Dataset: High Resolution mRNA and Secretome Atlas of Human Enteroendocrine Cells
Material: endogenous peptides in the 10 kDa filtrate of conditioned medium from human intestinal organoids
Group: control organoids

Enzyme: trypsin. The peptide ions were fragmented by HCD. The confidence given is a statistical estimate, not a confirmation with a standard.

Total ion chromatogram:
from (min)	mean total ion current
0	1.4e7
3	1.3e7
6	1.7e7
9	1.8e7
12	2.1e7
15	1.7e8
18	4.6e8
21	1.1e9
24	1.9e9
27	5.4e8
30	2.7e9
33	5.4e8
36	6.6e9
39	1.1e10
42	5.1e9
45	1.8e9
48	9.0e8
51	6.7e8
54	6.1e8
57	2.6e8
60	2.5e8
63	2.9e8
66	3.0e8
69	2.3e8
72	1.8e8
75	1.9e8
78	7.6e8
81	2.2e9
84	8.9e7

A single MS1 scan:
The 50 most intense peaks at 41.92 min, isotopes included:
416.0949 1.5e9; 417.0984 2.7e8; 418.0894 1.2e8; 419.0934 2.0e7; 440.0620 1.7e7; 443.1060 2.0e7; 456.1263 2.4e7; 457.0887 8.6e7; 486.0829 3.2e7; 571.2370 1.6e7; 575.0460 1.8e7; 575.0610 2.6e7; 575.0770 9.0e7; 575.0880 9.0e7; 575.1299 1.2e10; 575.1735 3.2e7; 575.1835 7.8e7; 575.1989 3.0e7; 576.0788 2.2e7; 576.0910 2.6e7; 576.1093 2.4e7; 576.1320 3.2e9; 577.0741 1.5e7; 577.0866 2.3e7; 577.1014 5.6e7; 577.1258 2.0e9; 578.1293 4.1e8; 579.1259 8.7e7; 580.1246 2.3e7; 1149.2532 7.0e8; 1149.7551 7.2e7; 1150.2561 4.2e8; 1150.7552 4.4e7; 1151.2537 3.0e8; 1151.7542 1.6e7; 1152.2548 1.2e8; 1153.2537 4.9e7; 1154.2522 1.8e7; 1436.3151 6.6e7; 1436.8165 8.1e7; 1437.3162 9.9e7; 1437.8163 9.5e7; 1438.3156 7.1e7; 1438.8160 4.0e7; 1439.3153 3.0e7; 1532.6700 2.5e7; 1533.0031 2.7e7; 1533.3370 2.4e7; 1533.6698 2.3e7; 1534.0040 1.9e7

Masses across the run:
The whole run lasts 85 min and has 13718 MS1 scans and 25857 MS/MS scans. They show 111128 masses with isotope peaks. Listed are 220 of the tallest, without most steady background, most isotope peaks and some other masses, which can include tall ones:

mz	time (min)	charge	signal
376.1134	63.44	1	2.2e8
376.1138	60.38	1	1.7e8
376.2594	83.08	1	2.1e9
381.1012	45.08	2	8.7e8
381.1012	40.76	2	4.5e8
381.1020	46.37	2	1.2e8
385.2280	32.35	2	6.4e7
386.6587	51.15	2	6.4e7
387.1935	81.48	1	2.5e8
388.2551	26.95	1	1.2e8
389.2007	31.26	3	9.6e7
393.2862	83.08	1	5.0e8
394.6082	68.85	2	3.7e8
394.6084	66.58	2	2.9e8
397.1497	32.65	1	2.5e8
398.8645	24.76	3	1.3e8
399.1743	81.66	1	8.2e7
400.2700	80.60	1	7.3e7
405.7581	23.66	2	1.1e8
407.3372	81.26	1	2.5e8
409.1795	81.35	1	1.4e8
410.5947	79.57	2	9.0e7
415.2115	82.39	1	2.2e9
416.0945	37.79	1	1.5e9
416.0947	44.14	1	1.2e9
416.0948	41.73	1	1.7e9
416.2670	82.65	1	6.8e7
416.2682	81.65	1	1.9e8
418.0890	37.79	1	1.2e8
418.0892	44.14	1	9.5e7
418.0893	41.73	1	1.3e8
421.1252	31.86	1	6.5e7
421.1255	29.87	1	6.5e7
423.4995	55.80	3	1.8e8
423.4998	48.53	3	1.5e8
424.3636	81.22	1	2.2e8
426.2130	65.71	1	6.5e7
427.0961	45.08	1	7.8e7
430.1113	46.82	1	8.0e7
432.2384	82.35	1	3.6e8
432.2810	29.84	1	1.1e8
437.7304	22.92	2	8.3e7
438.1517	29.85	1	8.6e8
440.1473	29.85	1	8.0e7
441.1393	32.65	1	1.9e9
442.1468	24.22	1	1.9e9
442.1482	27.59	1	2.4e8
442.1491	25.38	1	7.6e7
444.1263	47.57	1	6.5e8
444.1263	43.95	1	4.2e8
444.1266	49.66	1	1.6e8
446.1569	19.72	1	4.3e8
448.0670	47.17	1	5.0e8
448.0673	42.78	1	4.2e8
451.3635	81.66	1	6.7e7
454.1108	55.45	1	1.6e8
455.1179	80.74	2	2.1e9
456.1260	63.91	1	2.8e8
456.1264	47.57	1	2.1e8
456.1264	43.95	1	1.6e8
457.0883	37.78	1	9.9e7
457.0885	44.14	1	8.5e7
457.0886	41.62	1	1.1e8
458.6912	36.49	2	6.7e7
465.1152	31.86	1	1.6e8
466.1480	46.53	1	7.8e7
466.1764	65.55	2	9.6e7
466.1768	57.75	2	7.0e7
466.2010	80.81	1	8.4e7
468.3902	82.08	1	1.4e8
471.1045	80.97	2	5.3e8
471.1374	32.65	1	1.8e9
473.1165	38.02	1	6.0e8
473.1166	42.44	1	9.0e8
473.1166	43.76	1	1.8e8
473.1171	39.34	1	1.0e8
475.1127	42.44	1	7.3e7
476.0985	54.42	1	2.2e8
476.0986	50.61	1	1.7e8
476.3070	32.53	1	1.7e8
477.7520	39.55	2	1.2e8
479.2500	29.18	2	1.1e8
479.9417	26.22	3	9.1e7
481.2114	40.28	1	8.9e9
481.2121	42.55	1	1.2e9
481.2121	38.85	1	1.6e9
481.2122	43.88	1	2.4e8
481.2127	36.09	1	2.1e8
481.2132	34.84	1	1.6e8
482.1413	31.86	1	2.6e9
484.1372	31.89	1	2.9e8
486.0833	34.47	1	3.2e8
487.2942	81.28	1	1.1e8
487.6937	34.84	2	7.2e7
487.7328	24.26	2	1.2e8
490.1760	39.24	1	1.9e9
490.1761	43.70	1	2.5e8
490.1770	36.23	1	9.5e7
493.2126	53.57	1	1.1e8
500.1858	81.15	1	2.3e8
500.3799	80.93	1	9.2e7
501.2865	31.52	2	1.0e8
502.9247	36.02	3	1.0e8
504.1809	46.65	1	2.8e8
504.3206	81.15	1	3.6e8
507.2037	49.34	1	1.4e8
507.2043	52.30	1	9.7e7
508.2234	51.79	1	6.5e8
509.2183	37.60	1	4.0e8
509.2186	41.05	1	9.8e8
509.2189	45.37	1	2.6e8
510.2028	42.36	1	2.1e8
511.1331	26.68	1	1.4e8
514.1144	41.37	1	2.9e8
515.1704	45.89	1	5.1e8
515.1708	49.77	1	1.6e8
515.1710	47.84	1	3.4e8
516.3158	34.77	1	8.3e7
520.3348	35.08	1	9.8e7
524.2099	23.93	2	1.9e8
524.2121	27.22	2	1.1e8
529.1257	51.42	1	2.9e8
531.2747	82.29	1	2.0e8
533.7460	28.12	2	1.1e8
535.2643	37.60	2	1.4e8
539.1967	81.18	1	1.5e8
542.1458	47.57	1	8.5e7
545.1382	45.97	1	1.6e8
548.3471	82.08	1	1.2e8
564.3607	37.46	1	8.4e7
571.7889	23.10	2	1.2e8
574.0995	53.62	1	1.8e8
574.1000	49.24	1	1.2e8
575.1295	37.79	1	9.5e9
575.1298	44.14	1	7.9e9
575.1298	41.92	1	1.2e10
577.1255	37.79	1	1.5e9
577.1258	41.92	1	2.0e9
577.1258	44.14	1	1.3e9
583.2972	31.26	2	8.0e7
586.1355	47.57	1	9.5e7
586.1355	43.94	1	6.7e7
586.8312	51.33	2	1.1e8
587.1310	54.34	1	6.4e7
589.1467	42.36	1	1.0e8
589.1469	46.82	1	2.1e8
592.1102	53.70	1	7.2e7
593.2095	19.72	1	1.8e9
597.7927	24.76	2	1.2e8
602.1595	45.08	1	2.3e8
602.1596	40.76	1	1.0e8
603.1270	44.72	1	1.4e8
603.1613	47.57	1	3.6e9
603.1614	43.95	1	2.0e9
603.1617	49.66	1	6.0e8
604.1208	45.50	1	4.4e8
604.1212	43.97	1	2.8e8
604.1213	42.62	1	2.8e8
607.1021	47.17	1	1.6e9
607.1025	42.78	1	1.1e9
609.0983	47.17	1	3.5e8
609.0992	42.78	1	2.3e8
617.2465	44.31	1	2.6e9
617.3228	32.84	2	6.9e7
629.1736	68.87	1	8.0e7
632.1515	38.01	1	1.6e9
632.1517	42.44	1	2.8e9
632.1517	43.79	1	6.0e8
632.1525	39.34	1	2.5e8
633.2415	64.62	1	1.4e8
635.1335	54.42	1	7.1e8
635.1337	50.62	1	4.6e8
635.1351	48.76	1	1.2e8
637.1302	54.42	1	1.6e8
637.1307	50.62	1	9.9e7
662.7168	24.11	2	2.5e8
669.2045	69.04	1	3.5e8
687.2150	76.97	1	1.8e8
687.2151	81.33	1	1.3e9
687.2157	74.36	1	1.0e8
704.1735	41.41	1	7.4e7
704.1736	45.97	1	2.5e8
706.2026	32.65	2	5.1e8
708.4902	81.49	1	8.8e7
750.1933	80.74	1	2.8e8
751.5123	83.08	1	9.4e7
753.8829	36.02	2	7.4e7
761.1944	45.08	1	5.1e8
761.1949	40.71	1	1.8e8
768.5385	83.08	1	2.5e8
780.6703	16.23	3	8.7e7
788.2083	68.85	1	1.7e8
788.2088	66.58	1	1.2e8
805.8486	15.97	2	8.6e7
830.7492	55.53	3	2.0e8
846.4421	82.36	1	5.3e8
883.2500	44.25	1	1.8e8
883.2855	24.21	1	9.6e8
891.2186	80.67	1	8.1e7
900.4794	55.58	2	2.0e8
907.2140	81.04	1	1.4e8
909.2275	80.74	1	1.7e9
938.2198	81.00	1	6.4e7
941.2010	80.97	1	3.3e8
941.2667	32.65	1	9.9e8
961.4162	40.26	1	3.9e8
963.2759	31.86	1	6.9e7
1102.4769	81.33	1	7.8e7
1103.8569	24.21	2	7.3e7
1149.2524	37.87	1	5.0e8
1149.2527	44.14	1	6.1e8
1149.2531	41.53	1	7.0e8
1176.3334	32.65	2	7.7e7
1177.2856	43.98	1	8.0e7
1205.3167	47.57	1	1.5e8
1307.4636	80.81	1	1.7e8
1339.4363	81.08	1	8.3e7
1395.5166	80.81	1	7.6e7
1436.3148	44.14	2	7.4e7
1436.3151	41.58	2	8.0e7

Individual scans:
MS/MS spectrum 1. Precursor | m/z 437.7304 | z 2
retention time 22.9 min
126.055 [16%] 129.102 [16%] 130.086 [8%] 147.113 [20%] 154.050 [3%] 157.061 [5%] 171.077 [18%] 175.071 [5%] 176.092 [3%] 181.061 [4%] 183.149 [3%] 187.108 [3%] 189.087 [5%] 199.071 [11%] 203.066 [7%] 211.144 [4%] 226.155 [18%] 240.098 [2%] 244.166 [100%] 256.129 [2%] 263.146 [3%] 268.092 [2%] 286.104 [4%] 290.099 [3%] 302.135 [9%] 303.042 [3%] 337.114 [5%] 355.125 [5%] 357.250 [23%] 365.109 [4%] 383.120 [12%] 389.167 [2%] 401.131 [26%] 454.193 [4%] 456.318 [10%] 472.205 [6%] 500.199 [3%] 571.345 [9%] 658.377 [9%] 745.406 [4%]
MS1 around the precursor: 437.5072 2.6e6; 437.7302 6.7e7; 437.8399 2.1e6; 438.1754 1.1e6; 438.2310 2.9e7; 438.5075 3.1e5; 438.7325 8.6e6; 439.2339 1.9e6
Peaks accounted for: y1 at 147.11; y2 at 244.17; y3 at 357.25; y4 at 456.32; y5 at 571.35; y6 at 658.38; y7 at 745.41; y1-H2O at 129.10; y1-NH3 at 130.09; y2-H2O at 226.16; b2-H2O at 199.07; b3-H2O at 286.10; b4-H2O at 401.13; b5-H2O at 500.20; a2 at 189.09; int. SS-H2O at 157.06; int. SS at 175.07; int. LP-CO at 183.15; int. SD at 203.07; int. LP at 211.14; int. SSD at 290.10; int. SDV at 302.14; int. SSDV at 389.17
Putative IDs: {"ESSDVLPK": "near certain, 99%"}

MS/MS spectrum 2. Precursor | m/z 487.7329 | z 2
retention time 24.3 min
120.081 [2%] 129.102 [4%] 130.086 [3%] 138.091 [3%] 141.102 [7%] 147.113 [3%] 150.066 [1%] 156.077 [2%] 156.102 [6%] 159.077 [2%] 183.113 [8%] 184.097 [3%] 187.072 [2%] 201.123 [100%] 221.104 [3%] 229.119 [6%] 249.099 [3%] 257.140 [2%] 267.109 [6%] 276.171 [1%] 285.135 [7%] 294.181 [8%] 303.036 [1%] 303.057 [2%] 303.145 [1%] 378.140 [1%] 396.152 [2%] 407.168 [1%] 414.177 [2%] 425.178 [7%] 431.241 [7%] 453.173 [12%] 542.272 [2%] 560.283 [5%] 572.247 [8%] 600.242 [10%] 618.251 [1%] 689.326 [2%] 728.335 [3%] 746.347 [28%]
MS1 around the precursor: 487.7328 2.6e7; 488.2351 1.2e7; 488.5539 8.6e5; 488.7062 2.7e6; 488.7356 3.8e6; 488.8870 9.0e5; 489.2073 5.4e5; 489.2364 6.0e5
Peaks accounted for: y1 at 147.11; y2 at 294.18; y3 at 431.24; y4 at 560.28; y5 at 689.33; y6 at 746.35; b2 at 229.12; y1-H2O at 129.10; y1-NH3 at 130.09; y2-H2O at 276.17; y4-H2O at 542.27; y6-H2O at 728.34; a2 at 201.12; int. GE-CO at 159.08; int. GE at 187.07; int. EH-H2O at 249.10; int. HF-CO at 257.14; int. EH at 267.11; int. HF at 285.14; int. EEH-H2O at 378.14; int. EEH at 396.15; int. EHF at 414.18; int. GEEH at 453.17; F immonium at 120.08
Putative IDs: {"DLGEEHFK": "near certain, 99%"}

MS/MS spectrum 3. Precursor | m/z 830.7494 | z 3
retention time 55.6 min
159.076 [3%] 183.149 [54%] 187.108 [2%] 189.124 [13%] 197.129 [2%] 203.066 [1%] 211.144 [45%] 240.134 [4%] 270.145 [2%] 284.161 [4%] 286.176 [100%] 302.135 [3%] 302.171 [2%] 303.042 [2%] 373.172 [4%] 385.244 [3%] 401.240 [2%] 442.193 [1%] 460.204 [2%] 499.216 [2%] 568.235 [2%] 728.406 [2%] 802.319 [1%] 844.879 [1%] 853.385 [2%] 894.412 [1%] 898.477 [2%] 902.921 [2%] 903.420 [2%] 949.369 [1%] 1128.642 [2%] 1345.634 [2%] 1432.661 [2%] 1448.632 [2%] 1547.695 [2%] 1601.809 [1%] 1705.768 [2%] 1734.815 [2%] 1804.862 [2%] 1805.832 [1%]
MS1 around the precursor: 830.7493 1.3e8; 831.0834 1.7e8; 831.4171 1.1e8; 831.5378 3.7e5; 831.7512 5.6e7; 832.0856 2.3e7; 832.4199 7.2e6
Peaks accounted for: y2 at 189.12; y3 at 286.18; y4 at 385.24; b2 at 159.08; b4 at 373.17; b5 at 460.20; b10 at 949.37; b18 at 1705.77; b18++ at 853.39; b19++ at 902.92; b3-H2O at 240.13; b5-H2O at 442.19; b6-H2O at 499.22; b9-H2O at 802.32; b18-NH3++ at 844.88; b19-NH3++ at 894.41; int. PL-CO at 183.15; int. SV at 187.11; int. VP at 197.13; int. DS at 203.07; int. PL at 211.14; int. STL-H2O at 284.16; int. SVD at 302.14; int. STL at 302.17; int. LVST at 401.24; b19++ 13C at 903.42
Putative IDs: {"ASVDSGSSEEQGGSSRALVSTLVPLG": "very likely, 90%"}

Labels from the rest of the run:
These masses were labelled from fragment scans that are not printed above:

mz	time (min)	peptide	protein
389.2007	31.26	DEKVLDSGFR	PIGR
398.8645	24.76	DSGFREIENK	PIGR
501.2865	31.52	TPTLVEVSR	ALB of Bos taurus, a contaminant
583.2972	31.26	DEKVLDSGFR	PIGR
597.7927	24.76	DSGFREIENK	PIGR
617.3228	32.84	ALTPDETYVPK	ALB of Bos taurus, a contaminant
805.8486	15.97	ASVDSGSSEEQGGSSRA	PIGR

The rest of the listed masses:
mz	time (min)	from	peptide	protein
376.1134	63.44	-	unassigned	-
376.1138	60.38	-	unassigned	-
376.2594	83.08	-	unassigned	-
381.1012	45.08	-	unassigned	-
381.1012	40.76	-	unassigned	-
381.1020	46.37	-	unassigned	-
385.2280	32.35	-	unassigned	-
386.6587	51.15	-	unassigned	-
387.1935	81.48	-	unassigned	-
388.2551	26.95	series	probably an ethoxylated polymer, in a series with steps of C2H4O	-
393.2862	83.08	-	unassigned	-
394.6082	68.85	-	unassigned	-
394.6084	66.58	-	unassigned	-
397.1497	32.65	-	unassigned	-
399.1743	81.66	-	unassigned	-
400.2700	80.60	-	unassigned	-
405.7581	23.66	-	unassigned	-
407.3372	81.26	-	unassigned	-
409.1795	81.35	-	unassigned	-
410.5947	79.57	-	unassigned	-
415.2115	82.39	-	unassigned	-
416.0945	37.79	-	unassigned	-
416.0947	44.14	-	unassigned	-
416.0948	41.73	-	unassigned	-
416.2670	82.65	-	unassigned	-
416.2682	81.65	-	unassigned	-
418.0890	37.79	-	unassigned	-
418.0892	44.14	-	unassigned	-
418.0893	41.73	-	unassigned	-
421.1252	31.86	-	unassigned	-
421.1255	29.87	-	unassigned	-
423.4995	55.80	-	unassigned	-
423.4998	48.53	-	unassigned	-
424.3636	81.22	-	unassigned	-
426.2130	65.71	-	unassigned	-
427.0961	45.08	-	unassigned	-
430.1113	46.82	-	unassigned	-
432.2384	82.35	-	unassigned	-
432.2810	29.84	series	probably an ethoxylated polymer, in a series with steps of C2H4O	-
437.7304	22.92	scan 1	ESSDVLPK	KRT8 (or a close relative)
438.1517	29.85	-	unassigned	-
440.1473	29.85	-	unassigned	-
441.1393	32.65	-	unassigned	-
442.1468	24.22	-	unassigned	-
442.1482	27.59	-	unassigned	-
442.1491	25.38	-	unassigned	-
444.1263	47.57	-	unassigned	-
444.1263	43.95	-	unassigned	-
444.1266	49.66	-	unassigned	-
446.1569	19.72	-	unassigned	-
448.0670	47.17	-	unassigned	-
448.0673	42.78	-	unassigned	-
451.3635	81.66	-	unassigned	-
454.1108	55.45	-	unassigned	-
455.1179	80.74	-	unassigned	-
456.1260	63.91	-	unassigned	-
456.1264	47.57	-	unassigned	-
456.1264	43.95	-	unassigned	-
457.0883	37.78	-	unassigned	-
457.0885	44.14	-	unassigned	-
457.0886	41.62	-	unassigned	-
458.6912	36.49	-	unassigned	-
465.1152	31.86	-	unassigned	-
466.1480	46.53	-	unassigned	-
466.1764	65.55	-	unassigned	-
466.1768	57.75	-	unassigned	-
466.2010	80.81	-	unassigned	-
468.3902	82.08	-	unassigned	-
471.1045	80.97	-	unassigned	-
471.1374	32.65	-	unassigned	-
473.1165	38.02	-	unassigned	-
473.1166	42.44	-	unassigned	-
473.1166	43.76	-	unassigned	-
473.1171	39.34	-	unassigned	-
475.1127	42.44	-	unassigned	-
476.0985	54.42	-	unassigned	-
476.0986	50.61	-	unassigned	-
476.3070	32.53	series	probably an ethoxylated polymer, in a series with steps of C2H4O	-
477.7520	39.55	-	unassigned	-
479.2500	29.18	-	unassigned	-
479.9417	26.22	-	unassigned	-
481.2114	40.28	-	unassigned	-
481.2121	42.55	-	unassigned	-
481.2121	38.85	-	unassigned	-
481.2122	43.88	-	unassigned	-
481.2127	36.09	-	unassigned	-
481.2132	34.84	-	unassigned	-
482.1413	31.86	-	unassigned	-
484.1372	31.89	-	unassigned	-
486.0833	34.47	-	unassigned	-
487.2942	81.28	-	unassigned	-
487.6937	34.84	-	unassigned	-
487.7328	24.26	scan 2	DLGEEHFK	ALB of Bos taurus, a contaminant
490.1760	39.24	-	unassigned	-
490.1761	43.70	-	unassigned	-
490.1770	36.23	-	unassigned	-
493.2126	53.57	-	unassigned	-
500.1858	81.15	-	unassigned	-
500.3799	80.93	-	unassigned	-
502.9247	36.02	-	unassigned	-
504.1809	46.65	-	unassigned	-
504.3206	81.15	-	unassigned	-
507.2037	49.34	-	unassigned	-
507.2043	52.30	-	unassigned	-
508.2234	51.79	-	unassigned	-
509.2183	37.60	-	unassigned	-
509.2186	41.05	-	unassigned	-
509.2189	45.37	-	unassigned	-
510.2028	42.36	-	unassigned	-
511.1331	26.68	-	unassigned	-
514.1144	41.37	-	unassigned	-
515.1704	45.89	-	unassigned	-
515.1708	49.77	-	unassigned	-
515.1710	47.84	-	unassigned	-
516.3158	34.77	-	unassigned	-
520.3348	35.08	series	probably an ethoxylated polymer, in a series with steps of C2H4O	-
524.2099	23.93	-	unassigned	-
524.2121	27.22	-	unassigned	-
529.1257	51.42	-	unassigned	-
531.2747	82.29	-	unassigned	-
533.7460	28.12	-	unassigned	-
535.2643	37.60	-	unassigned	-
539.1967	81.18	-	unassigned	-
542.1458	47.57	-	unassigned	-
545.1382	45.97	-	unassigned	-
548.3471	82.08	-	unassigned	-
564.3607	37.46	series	probably an ethoxylated polymer, in a series with steps of C2H4O	-
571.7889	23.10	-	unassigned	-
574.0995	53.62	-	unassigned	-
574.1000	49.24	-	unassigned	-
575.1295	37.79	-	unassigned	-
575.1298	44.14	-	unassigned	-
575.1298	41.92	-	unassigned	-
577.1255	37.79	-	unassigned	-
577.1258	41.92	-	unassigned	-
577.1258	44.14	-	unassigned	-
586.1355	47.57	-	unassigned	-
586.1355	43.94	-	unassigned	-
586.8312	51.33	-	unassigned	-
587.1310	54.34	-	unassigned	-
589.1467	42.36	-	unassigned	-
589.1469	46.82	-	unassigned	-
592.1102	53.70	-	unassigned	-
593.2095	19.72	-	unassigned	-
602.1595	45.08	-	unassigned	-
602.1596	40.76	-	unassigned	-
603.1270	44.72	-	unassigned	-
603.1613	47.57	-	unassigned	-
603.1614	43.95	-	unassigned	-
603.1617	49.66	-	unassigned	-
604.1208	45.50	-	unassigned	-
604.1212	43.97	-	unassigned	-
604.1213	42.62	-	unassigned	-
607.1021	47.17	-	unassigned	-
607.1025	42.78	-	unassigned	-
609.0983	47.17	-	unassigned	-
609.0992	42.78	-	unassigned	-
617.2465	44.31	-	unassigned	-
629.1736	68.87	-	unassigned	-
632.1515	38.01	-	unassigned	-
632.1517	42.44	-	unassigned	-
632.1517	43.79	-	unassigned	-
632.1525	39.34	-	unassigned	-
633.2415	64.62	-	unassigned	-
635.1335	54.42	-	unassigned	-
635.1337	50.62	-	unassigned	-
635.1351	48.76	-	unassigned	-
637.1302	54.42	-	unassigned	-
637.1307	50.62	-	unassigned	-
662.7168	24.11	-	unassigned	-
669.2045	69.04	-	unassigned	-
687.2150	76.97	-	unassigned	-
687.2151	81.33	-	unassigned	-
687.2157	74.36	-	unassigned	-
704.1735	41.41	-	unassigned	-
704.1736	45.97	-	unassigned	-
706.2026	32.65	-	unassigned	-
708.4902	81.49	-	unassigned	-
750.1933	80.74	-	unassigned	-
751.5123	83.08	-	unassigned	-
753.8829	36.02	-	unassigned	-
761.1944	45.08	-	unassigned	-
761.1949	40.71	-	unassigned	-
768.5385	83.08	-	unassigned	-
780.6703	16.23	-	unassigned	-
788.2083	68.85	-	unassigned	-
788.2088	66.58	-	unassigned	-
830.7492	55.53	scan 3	ASVDSGSSEEQGGSSRALVSTLVPLG	PIGR
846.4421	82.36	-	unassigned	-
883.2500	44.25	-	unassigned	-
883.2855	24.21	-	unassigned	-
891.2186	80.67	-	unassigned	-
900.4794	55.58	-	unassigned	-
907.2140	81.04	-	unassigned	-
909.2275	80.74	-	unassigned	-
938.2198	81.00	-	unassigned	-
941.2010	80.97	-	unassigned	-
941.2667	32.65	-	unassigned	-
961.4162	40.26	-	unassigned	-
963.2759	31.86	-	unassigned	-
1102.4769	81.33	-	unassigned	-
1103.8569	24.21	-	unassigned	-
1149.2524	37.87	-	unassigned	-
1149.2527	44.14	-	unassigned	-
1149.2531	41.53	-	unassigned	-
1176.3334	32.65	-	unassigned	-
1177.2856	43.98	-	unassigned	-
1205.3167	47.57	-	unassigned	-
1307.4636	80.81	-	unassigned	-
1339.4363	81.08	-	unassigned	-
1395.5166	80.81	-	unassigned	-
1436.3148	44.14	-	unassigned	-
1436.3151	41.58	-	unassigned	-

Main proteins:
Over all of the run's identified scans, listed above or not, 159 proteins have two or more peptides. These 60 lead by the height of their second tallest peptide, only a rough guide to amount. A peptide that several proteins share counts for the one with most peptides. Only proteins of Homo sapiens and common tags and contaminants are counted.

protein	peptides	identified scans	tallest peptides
Polymeric immunoglobulin receptor (PIGR, P01833)	60	107	2.0e8 1.3e8 9.6e7
Albumin (ALB, P02769, Bos taurus), a common contaminant	75	118	1.2e8 1.0e8 6.9e7
Actin, cytoplasmic 2 (ACTG1, P63261) (or a close relative)	85	170	9.1e7 6.1e7 4.9e7
Keratin, type II cytoskeletal 8 (KRT8, P05787)	50	77	8.3e7 4.8e7 4.1e7
Keratin, type I cytoskeletal 19 (KRT19, P08727)	35	44	1.8e7 1.4e7 1.2e7
Keratin, type I cytoskeletal 18 (KRT18, P05783)	32	44	2.1e7 1.4e7 1.3e7
Phosphoglycerate kinase 1 (PGK1, P00558)	14	17	1.1e7 1.0e7 6.6e6
Glyceraldehyde-3-phosphate dehydrogenase (GAPDH, P04406)	27	51	1.1e7 8.4e6 6.1e6
Noggin (NOG, Q13253)	11	23	9.6e6 7.7e6 7.4e6
Syndecan-4 (SDC4, P31431)	8	9	1.3e7 7.7e6 4.9e6
Transforming growth factor-beta-induced protein ig-h3 (TGFBI, Q15582)	6	10	1.8e7 7.1e6 5.0e6
Catalase (CAT, P00432, Bos taurus), a common contaminant	37	59	8.0e6 6.5e6 4.2e6
Peptidyl-prolyl cis-trans isomerase A (PPIA, P62937)	12	13	1.4e7 6.0e6 5.5e6
Keratin, type I cytoskeletal 20 (KRT20, P35900)	16	17	1.6e7 5.6e6 3.7e6
Elongation factor 1-alpha 1 (EEF1A1, P68104) (or a close relative)	16	19	1.5e7 5.4e6 4.9e6
Tissue factor pathway inhibitor (TFPI, P10646)	5	5	5.6e6 5.3e6 2.1e6
L-lactate dehydrogenase B chain (LDHB, P07195)	13	15	8.3e6 5.2e6 2.8e6
Pyruvate kinase PKM (PKM, P14618)	32	41	5.5e6 5.1e6 4.1e6
L-lactate dehydrogenase A chain (LDHA, P00338)	27	37	5.7e6 5.0e6 4.4e6
Tubulin alpha-1A chain (TUBA1A, Q71U36) (or a close relative)	18	20	7.4e6 4.9e6 4.1e6
Apolipoprotein A-I (APOA1, P15497, Bos taurus), a common contaminant	22	25	8.8e6 4.7e6 4.3e6
Adenosylhomocysteinase (AHCY, P23526)	7	8	4.9e6 4.1e6 1.8e6
Tubulin beta-4B chain (TUBB4B, P68371) (or a close relative)	19	21	6.0e6 3.6e6 2.5e6
Lipolysis-stimulated lipoprotein receptor (LSR, Q86X29)	4	5	3.7e6 3.5e6 4.3e5
Cell migration-inducing and hyaluronan-binding protein (CEMIP, Q8WUJ3)	14	17	3.7e6 3.4e6 2.1e6
Tropomyosin alpha-4 chain (TPM4, P67936)	2	2	6.8e6 3.3e6
Growth/differentiation factor 15 (GDF15, Q99988)	15	22	4.0e6 3.1e6 3.0e6
Cadherin-1 (CDH1, P12830)	9	15	5.2e6 3.1e6 2.8e6
Peroxiredoxin-1 (PRDX1, Q06830)	6	6	4.1e6 3.0e6 1.9e6
Annexin A1 (ANXA1, P04083)	3	4	8.3e6 3.0e6 9.5e5
Alpha-enolase (ENO1, P06733)	23	26	1.0e7 2.8e6 2.4e6
Heat shock 70 kDa protein 1A (HSPA1A, P0DMV8)	10	12	3.8e6 2.8e6 2.1e6
Heat shock cognate 71 kDa protein (HSPA8, P11142)	21	21	4.3e6 2.6e6 2.3e6
Ezrin (EZR, P15311)	6	8	3.5e6 2.6e6 1.6e6
Neuroendocrine protein 7B2 (SCG5, P05408)	3	4	3.8e6 2.5e6 4.9e5
Heat shock protein HSP 90-beta (HSP90AB1, P08238)	19	20	3.0e6 2.2e6 2.0e6
Actin, alpha skeletal muscle (ACTA1, P68133) (or a close relative)	8	10	2.3e6 2.1e6 2.0e6
Vesicular integral-membrane protein VIP36 (LMAN2, Q12907)	4	4	2.5e6 2.0e6 1.2e6
Protein disulfide-isomerase A6 (PDIA6, Q15084)	3	3	2.3e6 1.9e6 4.8e5
Tissue factor (F3, P13726)	3	3	7.1e6 1.9e6 7.0e5
HLA class I histocompatibility antigen, A alpha chain (HLA-A, P04439)	10	12	2.6e6 1.7e6 1.6e6
Histone H4 (H4C1, P62805)	5	6	4.6e6 1.6e6 1.2e6
Large ribosomal subunit protein eL22 (RPL22, P35268)	4	5	1.9e6 1.6e6 9.6e5
Transgelin-2 (TAGLN2, P37802)	3	4	1.8e6 1.5e6 3.9e5
Tumor protein D52 (TPD52, P55327)	3	4	4.4e6 1.5e6 3.9e5
Chloride intracellular channel protein 1 (CLIC1, O00299)	2	2	2.3e6 1.5e6
Myosin-9 (MYH9, P35579)	16	17	1.6e6 1.4e6 1.2e6
60 kDa heat shock protein, mitochondrial (HSPD1, P10809)	11	11	1.8e6 1.4e6 1.3e6
Histone H2B type 1-H (H2BC9, Q93079) (or a close relative)	8	9	2.1e6 1.4e6 1.1e6
Pro-glucagon (GCG, P01275)	4	7	3.6e6 1.4e6 4.9e5
Aldehyde dehydrogenase, mitochondrial (ALDH2, P05091)	6	6	2.0e6 1.4e6 8.1e5
Argininosuccinate lyase (ASL, P04424)	4	6	2.0e6 1.4e6 1.3e6
Small ribosomal subunit protein uS15 (RPS13, P62277)	2	2	3.0e6 1.4e6
Neutral alpha-glucosidase AB (GANAB, Q14697)	7	8	1.6e6 1.3e6 9.8e5
Heterogeneous nuclear ribonucleoproteins A2/B1 (HNRNPA2B1, P22626)	7	7	1.5e6 1.3e6 7.3e5
Elongation factor 2 (EEF2, P13639)	5	5	1.3e6 1.3e6 1.0e6
Fibroblast growth factor-binding protein 1 (FGFBP1, Q14512)	3	5	4.3e6 1.3e6 1.1e6
Endoplasmic reticulum chaperone BiP (HSPA5, P11021)	4	4	3.4e6 1.3e6 7.3e5
Insulin-like growth factor-binding protein 3 (IGFBP3, P17936)	10	14	1.3e6 1.2e6 9.6e5
Prelamin-A/C (LMNA, P02545)	4	5	3.0e6 1.2e6 9.9e5